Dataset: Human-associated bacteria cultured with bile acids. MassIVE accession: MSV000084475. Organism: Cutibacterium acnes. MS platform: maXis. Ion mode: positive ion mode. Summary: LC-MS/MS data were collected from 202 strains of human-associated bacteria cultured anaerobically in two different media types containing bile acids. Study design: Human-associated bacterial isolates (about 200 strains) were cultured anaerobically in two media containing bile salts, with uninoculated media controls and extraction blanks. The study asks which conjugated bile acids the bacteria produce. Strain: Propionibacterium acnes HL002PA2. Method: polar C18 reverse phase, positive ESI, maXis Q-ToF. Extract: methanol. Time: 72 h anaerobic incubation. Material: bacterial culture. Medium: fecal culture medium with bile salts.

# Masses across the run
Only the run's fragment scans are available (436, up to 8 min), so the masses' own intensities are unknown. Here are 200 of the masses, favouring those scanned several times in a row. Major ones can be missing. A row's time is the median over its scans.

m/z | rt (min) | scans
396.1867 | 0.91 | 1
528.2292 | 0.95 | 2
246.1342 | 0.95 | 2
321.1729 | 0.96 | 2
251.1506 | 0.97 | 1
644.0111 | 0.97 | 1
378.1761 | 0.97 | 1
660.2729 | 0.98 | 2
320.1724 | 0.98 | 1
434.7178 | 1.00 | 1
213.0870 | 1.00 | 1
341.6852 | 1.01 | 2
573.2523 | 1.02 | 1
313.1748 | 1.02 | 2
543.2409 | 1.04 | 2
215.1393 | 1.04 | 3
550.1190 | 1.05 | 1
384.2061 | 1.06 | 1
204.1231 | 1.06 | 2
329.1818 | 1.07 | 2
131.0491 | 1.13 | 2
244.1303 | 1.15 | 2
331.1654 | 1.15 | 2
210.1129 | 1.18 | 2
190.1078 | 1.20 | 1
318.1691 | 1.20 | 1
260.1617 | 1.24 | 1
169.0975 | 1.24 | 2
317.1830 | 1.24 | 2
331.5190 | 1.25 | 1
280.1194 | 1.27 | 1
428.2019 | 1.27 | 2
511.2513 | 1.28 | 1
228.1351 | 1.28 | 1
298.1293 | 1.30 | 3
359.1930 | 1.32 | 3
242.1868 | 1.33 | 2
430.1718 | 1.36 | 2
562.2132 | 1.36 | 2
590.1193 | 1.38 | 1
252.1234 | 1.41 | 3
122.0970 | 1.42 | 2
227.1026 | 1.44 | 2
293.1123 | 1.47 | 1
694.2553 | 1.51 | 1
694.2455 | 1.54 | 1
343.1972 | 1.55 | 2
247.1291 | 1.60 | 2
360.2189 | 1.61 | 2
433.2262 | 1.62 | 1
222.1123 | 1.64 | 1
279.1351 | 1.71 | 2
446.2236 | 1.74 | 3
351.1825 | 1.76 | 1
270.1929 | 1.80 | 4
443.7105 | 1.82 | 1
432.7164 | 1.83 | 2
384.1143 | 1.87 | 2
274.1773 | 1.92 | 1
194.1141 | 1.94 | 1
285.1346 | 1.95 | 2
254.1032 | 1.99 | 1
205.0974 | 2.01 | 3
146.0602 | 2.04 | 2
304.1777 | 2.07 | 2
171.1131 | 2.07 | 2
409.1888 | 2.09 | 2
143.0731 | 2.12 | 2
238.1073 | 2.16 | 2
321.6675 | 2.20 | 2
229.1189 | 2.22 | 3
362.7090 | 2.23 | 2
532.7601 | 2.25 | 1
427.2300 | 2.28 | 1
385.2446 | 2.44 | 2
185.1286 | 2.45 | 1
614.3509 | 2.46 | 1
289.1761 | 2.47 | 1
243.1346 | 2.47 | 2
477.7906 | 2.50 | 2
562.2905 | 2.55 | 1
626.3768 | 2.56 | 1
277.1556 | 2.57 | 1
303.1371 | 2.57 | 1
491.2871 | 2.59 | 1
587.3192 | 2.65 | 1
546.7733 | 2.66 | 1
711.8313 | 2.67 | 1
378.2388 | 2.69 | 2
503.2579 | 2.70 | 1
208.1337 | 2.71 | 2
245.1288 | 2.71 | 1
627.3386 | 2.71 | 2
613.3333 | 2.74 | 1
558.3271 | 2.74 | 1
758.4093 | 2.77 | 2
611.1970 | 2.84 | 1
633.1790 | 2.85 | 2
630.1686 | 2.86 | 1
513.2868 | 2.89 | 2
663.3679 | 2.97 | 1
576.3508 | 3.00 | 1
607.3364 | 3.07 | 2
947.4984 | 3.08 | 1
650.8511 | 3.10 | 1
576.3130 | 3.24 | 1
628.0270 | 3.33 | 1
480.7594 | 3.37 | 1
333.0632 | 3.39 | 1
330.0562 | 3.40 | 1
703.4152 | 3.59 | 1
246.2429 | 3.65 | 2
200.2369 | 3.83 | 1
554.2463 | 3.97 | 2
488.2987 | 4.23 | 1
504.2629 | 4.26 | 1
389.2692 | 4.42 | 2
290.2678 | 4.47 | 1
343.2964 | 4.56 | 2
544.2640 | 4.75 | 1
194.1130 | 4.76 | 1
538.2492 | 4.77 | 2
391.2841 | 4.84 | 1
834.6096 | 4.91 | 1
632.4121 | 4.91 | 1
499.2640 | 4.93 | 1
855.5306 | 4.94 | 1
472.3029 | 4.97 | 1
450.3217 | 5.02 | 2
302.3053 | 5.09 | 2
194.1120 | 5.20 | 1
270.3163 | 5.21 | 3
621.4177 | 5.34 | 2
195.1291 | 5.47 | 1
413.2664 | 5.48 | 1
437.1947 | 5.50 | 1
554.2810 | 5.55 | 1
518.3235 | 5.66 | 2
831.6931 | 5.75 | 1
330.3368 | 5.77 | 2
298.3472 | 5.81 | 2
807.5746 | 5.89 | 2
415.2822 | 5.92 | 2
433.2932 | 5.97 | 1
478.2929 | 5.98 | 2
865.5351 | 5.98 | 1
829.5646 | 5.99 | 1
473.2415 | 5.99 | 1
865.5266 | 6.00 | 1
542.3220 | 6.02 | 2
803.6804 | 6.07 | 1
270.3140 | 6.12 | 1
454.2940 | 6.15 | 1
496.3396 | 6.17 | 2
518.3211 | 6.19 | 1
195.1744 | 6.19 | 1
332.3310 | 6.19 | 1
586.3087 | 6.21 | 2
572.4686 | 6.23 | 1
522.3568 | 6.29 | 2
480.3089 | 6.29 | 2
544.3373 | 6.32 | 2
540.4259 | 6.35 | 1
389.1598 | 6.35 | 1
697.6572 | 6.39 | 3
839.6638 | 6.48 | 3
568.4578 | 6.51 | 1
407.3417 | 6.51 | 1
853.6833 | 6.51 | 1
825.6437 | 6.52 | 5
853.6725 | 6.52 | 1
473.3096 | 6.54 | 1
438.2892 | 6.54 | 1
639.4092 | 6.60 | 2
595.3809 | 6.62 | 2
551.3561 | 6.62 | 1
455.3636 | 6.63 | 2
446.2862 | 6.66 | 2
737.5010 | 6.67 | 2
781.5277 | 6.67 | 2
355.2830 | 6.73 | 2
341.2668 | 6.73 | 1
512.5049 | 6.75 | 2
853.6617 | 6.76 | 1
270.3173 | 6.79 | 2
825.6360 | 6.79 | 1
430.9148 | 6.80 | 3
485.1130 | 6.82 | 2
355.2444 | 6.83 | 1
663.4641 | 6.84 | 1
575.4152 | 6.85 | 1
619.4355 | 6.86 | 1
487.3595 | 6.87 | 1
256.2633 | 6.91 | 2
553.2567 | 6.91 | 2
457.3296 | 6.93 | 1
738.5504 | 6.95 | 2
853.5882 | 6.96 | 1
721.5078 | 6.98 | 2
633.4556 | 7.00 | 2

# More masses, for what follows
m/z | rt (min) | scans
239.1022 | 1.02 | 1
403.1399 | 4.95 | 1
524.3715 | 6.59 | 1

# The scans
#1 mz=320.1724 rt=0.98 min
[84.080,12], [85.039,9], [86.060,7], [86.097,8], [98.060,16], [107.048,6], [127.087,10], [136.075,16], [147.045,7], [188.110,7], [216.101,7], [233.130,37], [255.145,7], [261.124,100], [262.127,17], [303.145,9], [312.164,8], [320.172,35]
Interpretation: [M+H]+ of C15H21N5O3; a weak lead is N=C(N)NCCCC1NC(=O)C(Cc2ccc(O)cc2)NC1=O or something close to it. (p = 0.62).
Peak formulas, by exact mass:
  85.039 C3H5N2O+
  86.060 C4H8NO+
  86.097 C5H12N+
  98.060 C5H8NO+
  107.048 C7H7O+
  127.087 C6H11N2O+
  136.075 C8H10NO+
  147.045 C9H7O2+
  233.130 C13H17N2O2+ (C2H5N3O lost)
  255.145 C11H19N4O3+ (C4H3N lost)
  261.124 C14H17N2O3+ (CH5N3 lost)
  303.145 C15H19N4O3+ (NH3 lost)
  320.172 precursor

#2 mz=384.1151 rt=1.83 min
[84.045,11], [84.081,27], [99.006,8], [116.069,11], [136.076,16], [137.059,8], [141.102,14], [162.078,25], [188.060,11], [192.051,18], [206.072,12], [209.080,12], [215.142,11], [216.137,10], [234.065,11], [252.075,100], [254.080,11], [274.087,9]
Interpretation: [M+H]+ of C14H17N5O8, probably S-N6-succinyladenosine, O=C(O)CC(Nc1ncnc2c1ncn2C1OC(CO)C(O)C1O)C(=O)O. (p = 0.88).
Candidates for C14H17N5O8 [M+H]+, with the chance of each:
  88% S-N6-succinyladenosine, O=C(O)CC(Nc1ncnc2c1ncn2C1OC(CO)C(O)C1O)C(=O)O
  12% something else
Peak formulas, by exact mass:
  84.045 C4H6NO+
  84.081 C5H10N+
  136.076 C8H10NO+
  137.059 C8H9O2+
  141.102 C7H13N2O+
  206.072 C13H8N3+
  209.080 C11H13O4+
  216.137 C12H16N4+•
  234.065 C11H10N2O4+•
  252.075 C11H12N2O5+•

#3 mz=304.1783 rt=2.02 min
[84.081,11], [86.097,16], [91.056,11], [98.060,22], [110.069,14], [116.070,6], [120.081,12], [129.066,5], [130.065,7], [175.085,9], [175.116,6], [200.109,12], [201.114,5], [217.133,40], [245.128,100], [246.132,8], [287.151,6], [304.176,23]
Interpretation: [M+H]+ of C15H21N5O2; probably N=C(N)NCCCC1NC(=O)C(Cc2ccccc2)NC1=O or a near isomer. (p = 0.73). Class: Carboxylic acids and derivatives.
Peak formulas, by exact mass:
  84.081 C5H10N+
  86.097 C5H12N+
  98.060 C5H8NO+
  116.070 C5H10NO2+
  120.081 C8H10N+
  129.066 C5H9N2O2+
  130.065 C9H8N+
  217.133 C13H17N2O+ (C2H5N3O lost)
  245.128 C14H17N2O2+ (CH5N3 lost)
  287.151 C15H19N4O2+ (NH3 lost)
  304.176 precursor

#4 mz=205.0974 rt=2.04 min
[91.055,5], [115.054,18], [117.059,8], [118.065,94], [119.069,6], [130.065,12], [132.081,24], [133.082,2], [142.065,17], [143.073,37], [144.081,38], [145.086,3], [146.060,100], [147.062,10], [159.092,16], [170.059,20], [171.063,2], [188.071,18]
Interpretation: [M+H]+, C11H12N2O2, NC(Cc1c[nH]c2ccccc12)C(=O)O, Tryptophan [level 2]. Class: Organoheterocyclic compounds / Indoles and derivatives.
Peak formulas, by exact mass:
  91.055 C7H7+
  115.054 C9H7+ (C2H6N2O2 lost)
  118.065 C8H8N+ from *c1c[nH]c2ccccc12
  130.065 C9H8N+ indolylmethyl (quinolinium)
  132.081 C9H10N+ from *Cc1c[nH]c2ccccc12
  142.065 C10H8N+ (CH5NO2 lost)
  143.073 C10H9N+•
  144.081 C10H10N+ (CH3NO2 lost)
  146.060 C9H8NO+ (C2H5NO lost)
  159.092 C10H11N2+ tryptophan immonium
  170.059 C11H8NO+ (H2O + NH3 lost)
  188.071 C11H10NO2+ (NH3 lost)

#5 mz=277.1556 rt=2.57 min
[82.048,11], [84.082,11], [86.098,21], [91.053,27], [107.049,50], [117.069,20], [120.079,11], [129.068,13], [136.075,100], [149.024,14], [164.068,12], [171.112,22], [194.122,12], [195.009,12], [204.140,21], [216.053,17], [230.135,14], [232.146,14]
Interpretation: [M+H]+ of C15H20N2O3; a weak lead is Cyclo(Tyr-Leu), CC(C)CC1NC(=O)C(Cc2ccc(O)cc2)NC1=O or something close to it. (p = 0.56).
Candidates for C15H20N2O3 [M+H]+, with the chance of each:
  38% Cyclo(Tyr-Leu), CC(C)CC1NC(=O)C(Cc2ccc(O)cc2)NC1=O
  12% CCC(C)C1NC(=O)C(Cc2ccc(O)cc2)NC1=O
  50% something else
Peak formulas, by exact mass:
  84.082 C5H10N+
  91.053 C7H7+
  107.049 C7H7O+
  117.069 C9H9+
  136.075 C8H10NO+
  149.024 C8H5O3+
  171.112 C8H15N2O2+

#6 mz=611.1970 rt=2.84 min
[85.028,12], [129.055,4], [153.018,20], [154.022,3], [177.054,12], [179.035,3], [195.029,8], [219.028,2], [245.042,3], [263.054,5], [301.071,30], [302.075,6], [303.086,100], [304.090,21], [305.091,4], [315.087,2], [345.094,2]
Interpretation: [M+H]+ of C28H34O15; a weak lead is Hesperidin, COc1ccc(C2CC(=O)c3c(O)cc(OC4OC(COC5OC(C)C(O)C(O)C5O)C(O)C(O)C4O)cc3O2)cc1O or something close to it. (p = 0.52). Class: Flavonoids.
Peak formulas, by exact mass:
  85.028 C4H5O2+
  153.018 C7H5O4+
  177.054 C10H9O3+
  195.029 C9H7O5+
  263.054 C13H11O6+
  301.071 C16H13O6+
  303.086 C16H15O6+

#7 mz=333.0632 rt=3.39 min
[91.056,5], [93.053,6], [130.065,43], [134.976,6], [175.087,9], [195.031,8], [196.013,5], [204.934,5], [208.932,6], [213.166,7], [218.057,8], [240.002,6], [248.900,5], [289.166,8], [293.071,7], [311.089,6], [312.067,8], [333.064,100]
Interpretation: [M+Na]+ of C12H14N4O4S; probably Sulfadimethoxine, COc1cc(NS(=O)(=O)c2ccc(N)cc2)nc(OC)n1 or a near isomer. Another ion of the same compound would help confirm this. (p = 0.71).
Peak formulas, by exact mass:
  130.065 C9H8N+
  134.976 C4H2NNaOS+•
  175.087 C10H11N2O+
  293.071 C12H13N4O3S+ (HNaO lost)
  333.064 precursor

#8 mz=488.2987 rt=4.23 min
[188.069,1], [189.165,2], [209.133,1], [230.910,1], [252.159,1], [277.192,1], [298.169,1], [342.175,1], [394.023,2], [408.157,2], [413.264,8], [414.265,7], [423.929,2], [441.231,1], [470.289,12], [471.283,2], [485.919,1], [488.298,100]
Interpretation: [M+Na]+ of C26H43NO6; probably glycocholic acid, CC(CCC(=O)NCC(=O)O)C1CCC2C3C(O)CC4CC(O)CCC4(C)C3CC(O)C12C or a near isomer. (p = 0.74). Class: Steroids and steroid derivatives.
Peak formulas, by exact mass:
  188.069 C9H11NNaO2+
  189.165 C14H21+
  209.133 C16H17+
  252.159 C14H22NO3+
  413.264 C24H38NaO4+ (C2H5NO2 lost)
  414.265 C25H36NO4+
  470.289 C26H41NNaO5+ (H2O lost)
  488.298 precursor

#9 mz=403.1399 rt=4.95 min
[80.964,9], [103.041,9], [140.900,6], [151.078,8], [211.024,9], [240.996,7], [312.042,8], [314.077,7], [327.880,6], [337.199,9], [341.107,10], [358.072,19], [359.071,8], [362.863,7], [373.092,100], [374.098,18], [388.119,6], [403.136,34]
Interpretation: [M+H]+ of C21H22O8; a weak lead is Nobiletin, COc1ccc(-c2cc(=O)c3c(OC)c(OC)c(OC)c(OC)c3o2)cc1OC or something close to it. (p = 0.56). Class: Flavonoids.
Candidates for C21H22O8 [M+H]+, with the chance of each:
  26% Nobiletin, COc1ccc(-c2cc(=O)c3c(OC)c(OC)c(OC)c(OC)c3o2)cc1OC
  7% Hexamethylquercetagetin, COc1ccc(-c2oc3cc(OC)c(OC)c(OC)c3c(=O)c2OC)cc1OC
  6% COc1ccc(OC)c(-c2cc(=O)c3c(OC)c(OC)c(OC)c(OC)c3o2)c1
  61% something else
Peak formulas, by exact mass:
  211.024 C9H7O6+
  240.996 C9H5O8+
  373.092 C19H17O8+ (C2H6 lost)
  403.136 precursor

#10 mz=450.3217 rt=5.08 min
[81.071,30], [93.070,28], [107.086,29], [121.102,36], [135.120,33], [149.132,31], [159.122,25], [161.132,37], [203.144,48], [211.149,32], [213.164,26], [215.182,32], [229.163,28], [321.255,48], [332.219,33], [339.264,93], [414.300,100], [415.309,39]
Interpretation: [M+H]+ of C26H43NO5: glycodeoxycholic acid, CC(CCC(=O)NCC(=O)O)C1CCC2C3CCC4CC(O)CCC4(C)C3CC(O)C12C, or an isomer much like it. (p = 0.94). Class: Steroids and steroid derivatives.
Candidates for C26H43NO5 [M+H]+, with the chance of each:
  46% glycodeoxycholic acid, CC(CCC(=O)NCC(=O)O)C1CCC2C3CCC4CC(O)CCC4(C)C3CC(O)C12C
  11% Glycoursodeoxycholic acid, CC(CCC(=O)NCC(=O)O)C1CCC2C3C(O)CC4CC(O)CCC4(C)C3CCC12C
  5% Glycohyodeoxycholic acid, CC(CCC(=O)NCC(=O)O)C1CCC2C3CC(O)C4CC(O)CCC4(C)C3CCC12C
  38% something else
Peak formulas, by exact mass:
  93.070 C7H9+
  107.086 C8H11+
  121.102 C9H13+
  149.132 C11H17+
  161.132 C12H17+
  203.144 C14H19O+
  211.149 C16H19+
  213.164 C16H21+
  414.300 C26H40NO3+ (2 H2O lost)
  415.309 C26H41NO3+•

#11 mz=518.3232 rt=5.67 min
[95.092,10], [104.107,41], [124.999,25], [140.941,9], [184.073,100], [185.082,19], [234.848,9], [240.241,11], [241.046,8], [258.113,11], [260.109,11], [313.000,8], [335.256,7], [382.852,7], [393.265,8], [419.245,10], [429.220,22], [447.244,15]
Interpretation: Lipid: LPC 18:3 (C26H48NO7P, [M+H]+).
Peak formulas, by exact mass:
  104.107 C5H14NO+
  124.999 C2H6O4P+
  184.073 C5H15NO4P+
  241.046 C7H14O7P+
  258.113 C15H16NO3+

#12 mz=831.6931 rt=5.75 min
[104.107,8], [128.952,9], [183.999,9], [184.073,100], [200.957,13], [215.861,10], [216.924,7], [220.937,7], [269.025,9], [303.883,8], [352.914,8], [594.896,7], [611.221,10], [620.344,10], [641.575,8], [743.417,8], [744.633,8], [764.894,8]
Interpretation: Likely the lipid SM 42:1;O3 (C47H95N2O7P, [M+H]+). (p = 0.74).
Peak formulas, by exact mass:
  104.107 C5H14NO+
  184.073 C5H15NO4P+

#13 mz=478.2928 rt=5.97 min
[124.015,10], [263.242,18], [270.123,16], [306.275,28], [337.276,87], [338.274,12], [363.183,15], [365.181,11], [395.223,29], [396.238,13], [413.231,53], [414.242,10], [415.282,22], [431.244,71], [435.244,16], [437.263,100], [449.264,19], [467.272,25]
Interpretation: [M+H]+ of LPE 18:2, C23H44NO7P (rule-based lipid annotation).
Peak formulas, by exact mass:
  124.015 C6H4O3+•
  337.276 C21H37O3+
  395.223 C21H34NO4P+•
  413.231 C21H36NO5P+•
  414.242 C21H37NO5P+
  431.244 C21H38NO6P+•
  449.264 C22H42O7P+ (CH3N lost)

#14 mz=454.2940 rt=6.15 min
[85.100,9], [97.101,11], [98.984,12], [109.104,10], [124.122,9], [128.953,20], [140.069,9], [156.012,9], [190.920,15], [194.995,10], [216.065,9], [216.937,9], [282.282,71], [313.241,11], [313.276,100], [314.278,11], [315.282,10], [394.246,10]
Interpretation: LPE 16:0, C21H44NO7P, [M+H]+; lysophosphatidylethanolamine by its class-specific fragments.
Peak formulas, by exact mass:
  97.101 C7H13+
  98.984 H4O4P+

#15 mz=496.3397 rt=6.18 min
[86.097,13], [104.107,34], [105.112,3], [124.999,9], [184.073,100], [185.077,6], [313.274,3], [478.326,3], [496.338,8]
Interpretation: lysophosphatidylcholine; LPC 16:0; C24H50NO7P; [M+H]+. Branching and the place of the chain on the backbone are not determined.
Peak formulas, by exact mass:
  86.097 C5H12N+
  104.107 C5H14NO+
  124.999 C2H6O4P+
  184.073 C5H15NO4P+
  496.338 precursor

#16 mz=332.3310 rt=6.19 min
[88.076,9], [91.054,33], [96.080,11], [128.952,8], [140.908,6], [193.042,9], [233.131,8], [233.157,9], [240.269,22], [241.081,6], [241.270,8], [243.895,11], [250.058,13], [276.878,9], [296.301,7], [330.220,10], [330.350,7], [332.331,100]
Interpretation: [M]+ of C23H42N; a weak lead is Benzyl-dimethyl-tetradecylammonium, CCCCCCCCCCCCCC[N+](C)(C)Cc1ccccc1 or something close to it.

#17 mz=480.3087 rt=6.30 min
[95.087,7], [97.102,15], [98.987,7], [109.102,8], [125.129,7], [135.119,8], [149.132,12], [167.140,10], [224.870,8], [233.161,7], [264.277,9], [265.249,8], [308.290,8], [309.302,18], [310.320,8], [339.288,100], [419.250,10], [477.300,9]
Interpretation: LPE 18:1, C23H46NO7P, [M+H]+; lysophosphatidylethanolamine by its class-specific fragments. Double-bond position and branching are not determined.
Peak formulas, by exact mass:
  149.132 C11H17+
  339.288 C21H39O3+

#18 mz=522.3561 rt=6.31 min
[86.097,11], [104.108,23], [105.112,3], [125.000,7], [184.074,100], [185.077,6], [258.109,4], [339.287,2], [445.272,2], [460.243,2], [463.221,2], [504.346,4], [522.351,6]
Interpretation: LPC 18:1, C26H52NO7P, [M+H]+; lysophosphatidylcholine by its class-specific fragments.
Peak formulas, by exact mass:
  86.097 C5H12N+
  104.108 C5H14NO+
  125.000 C2H6O4P+
  184.074 C5H15NO4P+
  522.351 precursor

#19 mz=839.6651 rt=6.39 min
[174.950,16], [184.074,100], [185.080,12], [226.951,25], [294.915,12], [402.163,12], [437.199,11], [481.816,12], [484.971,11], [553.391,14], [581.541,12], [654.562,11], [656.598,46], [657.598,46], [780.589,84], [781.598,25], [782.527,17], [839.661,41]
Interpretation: Tentatively the lipid PC O-40:5 (C48H88NO7P, [M+NH4]+). (p = 0.58).
Peak formulas, by exact mass:
  184.074 C5H15NO4P+
  553.391 C31H56NO5P+•
  654.562 C39H77NO4P+
  656.598 C43H78NO3+
  780.589 C45H83NO7P+ (C3H9N lost)
  781.598 C45H84NO7P+•
  839.661 precursor

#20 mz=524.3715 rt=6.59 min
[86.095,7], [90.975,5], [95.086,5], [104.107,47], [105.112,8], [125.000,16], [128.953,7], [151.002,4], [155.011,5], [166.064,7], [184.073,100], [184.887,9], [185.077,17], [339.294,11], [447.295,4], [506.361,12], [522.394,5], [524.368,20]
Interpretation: Lipid: LPC 18:0 (C26H54NO7P, [M+H]+). Branching and the place of the chain on the backbone are not determined.
Peak formulas, by exact mass:
  95.086 C7H11+
  104.107 C5H14NO+
  125.000 C2H6O4P+
  155.011 C3H8O5P+
  184.073 C5H15NO4P+
  506.361 C26H53NO6P+ (H2O lost)
  524.368 precursor

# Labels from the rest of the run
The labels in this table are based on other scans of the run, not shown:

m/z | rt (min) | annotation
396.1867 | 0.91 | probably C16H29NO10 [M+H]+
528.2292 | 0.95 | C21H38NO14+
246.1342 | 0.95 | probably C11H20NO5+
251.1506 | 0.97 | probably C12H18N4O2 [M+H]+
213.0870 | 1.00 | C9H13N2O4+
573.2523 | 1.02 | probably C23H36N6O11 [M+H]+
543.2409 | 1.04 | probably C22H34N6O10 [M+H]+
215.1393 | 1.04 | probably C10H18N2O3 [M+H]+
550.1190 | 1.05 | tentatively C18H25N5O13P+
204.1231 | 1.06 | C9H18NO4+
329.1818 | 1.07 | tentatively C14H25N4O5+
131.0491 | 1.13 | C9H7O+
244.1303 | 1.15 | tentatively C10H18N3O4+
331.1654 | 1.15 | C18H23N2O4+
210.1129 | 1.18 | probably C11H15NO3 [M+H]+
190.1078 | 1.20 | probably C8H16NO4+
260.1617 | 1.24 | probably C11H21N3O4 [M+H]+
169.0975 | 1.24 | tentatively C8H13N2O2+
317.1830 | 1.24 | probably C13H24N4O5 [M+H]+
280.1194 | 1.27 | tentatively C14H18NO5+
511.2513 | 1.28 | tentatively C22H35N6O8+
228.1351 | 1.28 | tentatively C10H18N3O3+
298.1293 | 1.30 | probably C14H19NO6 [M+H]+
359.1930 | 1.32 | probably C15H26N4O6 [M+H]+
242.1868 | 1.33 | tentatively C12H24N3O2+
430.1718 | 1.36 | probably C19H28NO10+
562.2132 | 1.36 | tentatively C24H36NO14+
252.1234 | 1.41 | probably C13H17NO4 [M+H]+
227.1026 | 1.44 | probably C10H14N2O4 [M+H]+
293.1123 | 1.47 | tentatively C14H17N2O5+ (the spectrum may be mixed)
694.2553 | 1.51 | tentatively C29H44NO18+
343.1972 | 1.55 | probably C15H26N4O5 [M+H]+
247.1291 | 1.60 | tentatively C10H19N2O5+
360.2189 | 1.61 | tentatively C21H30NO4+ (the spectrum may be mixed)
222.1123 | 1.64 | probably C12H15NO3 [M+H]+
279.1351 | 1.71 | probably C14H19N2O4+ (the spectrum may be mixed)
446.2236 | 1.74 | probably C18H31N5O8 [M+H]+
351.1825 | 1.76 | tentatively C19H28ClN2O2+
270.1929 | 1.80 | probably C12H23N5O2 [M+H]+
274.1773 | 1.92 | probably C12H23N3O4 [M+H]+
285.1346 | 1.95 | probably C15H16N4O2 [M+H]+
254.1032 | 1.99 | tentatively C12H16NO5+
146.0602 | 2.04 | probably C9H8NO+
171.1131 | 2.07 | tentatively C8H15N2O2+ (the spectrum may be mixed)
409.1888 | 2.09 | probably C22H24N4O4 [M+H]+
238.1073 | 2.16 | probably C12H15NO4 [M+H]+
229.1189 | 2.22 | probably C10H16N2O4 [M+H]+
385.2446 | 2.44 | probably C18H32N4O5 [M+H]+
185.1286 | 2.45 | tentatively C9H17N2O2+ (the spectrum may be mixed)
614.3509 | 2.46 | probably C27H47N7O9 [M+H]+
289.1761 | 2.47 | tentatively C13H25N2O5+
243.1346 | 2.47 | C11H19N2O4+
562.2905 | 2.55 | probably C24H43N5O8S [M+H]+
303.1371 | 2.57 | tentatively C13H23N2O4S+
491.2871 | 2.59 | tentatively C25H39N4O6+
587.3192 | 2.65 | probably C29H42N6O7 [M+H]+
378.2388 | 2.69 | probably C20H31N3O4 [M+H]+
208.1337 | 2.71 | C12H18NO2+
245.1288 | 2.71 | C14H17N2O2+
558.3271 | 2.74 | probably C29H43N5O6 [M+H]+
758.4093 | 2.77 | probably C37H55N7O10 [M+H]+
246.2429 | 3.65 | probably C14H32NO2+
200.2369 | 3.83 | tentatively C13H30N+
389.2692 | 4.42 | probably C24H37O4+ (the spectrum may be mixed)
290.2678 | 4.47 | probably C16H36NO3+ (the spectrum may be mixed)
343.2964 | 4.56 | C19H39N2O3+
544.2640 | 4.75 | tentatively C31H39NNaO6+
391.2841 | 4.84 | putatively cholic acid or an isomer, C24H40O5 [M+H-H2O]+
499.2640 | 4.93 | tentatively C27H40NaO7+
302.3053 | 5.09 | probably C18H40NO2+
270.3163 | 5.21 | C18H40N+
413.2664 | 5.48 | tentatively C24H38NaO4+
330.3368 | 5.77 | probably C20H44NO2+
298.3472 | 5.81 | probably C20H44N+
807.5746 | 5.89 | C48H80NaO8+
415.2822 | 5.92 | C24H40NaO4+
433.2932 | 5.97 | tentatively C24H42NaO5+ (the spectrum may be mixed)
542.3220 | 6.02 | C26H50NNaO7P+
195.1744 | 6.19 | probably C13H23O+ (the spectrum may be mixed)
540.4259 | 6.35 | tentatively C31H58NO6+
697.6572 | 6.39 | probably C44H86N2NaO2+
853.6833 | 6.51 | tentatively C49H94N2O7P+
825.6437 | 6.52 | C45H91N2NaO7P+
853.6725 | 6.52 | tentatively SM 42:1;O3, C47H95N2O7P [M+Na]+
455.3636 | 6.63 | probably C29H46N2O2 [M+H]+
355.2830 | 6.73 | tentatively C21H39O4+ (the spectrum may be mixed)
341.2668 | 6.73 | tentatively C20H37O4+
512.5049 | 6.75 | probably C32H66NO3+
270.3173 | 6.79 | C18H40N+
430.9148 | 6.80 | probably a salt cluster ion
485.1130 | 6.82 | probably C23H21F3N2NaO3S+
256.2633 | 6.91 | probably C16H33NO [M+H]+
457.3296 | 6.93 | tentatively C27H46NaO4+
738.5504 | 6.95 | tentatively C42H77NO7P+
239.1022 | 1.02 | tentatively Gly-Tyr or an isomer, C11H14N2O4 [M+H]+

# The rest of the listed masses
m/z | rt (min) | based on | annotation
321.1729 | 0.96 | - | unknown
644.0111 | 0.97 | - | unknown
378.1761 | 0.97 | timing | probably [M+H-H2O]+ of the molecule that gives 396.1867 (C16H29NO10)
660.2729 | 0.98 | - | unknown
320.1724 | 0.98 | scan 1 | tentatively N=C(N)NCCCC1NC(=O)C(Cc2ccc(O)cc2)NC1=O or an isomer, C15H21N5O3 [M+H]+
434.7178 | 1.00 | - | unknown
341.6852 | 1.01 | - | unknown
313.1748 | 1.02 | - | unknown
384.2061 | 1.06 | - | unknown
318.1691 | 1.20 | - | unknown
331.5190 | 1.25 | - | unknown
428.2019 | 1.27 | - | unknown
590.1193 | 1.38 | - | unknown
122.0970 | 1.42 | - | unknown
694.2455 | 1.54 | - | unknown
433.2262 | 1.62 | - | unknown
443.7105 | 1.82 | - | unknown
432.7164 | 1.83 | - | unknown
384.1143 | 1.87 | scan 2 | likely S-N6-succinyladenosine, C14H17N5O8 [M+H]+
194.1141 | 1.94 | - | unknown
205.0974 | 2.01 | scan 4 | putatively Tryptophan, C11H12N2O2 [M+H]+
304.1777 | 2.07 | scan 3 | likely N=C(N)NCCCC1NC(=O)C(Cc2ccccc2)NC1=O or an isomer, C15H21N5O2 [M+H]+
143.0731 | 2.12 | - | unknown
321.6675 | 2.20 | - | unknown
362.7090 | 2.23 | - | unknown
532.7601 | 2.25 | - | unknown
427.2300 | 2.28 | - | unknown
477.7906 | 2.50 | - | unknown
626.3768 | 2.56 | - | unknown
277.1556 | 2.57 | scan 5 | tentatively Cyclo(Tyr-Leu) or an isomer, C15H20N2O3 [M+H]+
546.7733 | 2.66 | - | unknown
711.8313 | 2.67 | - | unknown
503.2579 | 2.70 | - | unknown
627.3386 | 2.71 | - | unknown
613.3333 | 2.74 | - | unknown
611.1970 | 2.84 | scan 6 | tentatively Hesperidin or an isomer, C28H34O15 [M+H]+
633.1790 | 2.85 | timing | probably [M+Na]+ of the molecule that gives 611.1970 (tentatively Hesperidin or an isomer)
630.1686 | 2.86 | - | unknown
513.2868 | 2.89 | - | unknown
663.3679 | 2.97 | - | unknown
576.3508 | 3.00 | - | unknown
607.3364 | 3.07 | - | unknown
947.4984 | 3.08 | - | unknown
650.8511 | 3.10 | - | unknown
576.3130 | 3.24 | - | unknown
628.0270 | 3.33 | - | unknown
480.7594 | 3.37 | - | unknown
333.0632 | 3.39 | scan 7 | likely Sulfadimethoxine or an isomer, C12H14N4O4S [M+Na]+, often an added standard
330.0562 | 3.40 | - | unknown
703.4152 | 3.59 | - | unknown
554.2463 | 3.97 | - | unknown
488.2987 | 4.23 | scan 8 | likely glycocholic acid or an isomer, C26H43NO6 [M+Na]+
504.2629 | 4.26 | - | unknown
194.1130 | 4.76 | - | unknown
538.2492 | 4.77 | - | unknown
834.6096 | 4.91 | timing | probably [2M+NH4]+ of the molecule that gives 391.2841 (putatively cholic acid or an isomer)
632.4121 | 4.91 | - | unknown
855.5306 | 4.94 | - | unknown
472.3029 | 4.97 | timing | probably [M+Na]+ of the molecule that gives 450.3217 (glycodeoxycholic acid or an isomer)
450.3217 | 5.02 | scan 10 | glycodeoxycholic acid or an isomer, C26H43NO5 [M+H]+
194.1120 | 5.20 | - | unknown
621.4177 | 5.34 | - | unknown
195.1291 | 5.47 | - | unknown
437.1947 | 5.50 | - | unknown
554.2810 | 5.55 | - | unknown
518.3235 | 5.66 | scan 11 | LPC 18:3, C26H48NO7P [M+H]+
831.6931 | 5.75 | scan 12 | likely SM 42:1;O3, C47H95N2O7P [M+H]+
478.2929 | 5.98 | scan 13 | LPE 18:2, C23H44NO7P [M+H]+
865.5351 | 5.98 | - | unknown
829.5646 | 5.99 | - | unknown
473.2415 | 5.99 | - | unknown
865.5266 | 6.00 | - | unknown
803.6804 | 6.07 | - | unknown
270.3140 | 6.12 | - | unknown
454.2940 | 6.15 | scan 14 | LPE 16:0, C21H44NO7P [M+H]+
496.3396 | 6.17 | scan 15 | LPC 16:0, C24H50NO7P [M+H]+
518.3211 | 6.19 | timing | probably [M+Na]+ of the molecule that gives 496.3396 (LPC 16:0)
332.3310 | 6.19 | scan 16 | tentatively Benzyl-dimethyl-tetradecylammonium or an isomer, C23H42N [M]+, usually a lab contaminant
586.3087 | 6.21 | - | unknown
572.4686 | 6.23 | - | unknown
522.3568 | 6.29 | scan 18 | LPC 18:1, C26H52NO7P [M+H]+
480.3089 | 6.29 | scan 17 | LPE 18:1, C23H46NO7P [M+H]+
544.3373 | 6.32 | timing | probably [M+Na]+ of the molecule that gives 522.3568 (LPC 18:1)
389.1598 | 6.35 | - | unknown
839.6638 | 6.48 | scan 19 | tentatively PC O-40:5, C48H88NO7P [M+NH4]+
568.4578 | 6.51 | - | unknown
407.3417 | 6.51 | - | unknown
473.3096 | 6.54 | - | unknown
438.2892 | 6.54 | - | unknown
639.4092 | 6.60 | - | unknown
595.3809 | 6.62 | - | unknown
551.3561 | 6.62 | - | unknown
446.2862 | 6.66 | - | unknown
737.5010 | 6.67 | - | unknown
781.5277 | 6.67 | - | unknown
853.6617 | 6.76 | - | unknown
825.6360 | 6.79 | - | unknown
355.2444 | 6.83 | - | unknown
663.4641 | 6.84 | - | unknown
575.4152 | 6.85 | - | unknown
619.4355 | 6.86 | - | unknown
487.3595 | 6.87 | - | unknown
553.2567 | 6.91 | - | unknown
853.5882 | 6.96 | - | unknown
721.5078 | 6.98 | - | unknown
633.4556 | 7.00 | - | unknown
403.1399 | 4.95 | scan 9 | tentatively Nobiletin or an isomer, C21H22O8 [M+H]+
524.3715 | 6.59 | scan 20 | LPC 18:0, C26H54NO7P [M+H]+

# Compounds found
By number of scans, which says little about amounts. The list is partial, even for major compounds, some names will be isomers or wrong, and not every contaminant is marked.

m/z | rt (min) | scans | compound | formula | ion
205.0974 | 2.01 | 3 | putatively Tryptophan | C11H12N2O2 | [M+H]+
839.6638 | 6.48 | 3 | tentatively PC O-40:5 | C48H88NO7P | [M+NH4]+
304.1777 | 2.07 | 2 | likely N=C(N)NCCCC1NC(=O)C(Cc2ccccc2)NC1=O or an isomer | C15H21N5O2 | [M+H]+
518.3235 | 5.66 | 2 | LPC 18:3 | C26H48NO7P | [M+H]+
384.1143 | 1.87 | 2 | likely S-N6-succinyladenosine | C14H17N5O8 | [M+H]+
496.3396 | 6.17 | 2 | LPC 16:0 | C24H50NO7P | [M+H]+
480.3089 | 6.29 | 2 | LPE 18:1 | C23H46NO7P | [M+H]+
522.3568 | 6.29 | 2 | LPC 18:1 | C26H52NO7P | [M+H]+
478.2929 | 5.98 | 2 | LPE 18:2 | C23H44NO7P | [M+H]+
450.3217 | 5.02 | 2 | glycodeoxycholic acid or an isomer | C26H43NO5 | [M+H]+
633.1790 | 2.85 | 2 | tentatively Hesperidin or an isomer | C28H34O15 | probably [M+Na]+
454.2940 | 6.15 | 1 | LPE 16:0 | C21H44NO7P | [M+H]+
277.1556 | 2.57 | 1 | tentatively Cyclo(Tyr-Leu) or an isomer | C15H20N2O3 | [M+H]+
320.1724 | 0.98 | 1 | tentatively N=C(N)NCCCC1NC(=O)C(Cc2ccc(O)cc2)NC1=O or an isomer | C15H21N5O3 | [M+H]+
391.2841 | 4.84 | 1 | putatively cholic acid or an isomer | C24H40O5 | [M+H-H2O]+
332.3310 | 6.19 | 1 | tentatively Benzyl-dimethyl-tetradecylammonium or an isomer, usually a lab contaminant | C23H42N | [M]+
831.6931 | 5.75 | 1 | likely SM 42:1;O3 | C47H95N2O7P | [M+H]+
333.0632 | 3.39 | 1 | likely Sulfadimethoxine or an isomer, often an added standard | C12H14N4O4S | [M+Na]+
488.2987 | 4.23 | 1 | likely glycocholic acid or an isomer | C26H43NO6 | [M+Na]+
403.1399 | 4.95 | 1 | tentatively Nobiletin or an isomer | C21H22O8 | [M+H]+
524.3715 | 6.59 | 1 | LPC 18:0 | C26H54NO7P | [M+H]+
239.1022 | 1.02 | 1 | tentatively Gly-Tyr or an isomer | C11H14N2O4 | [M+H]+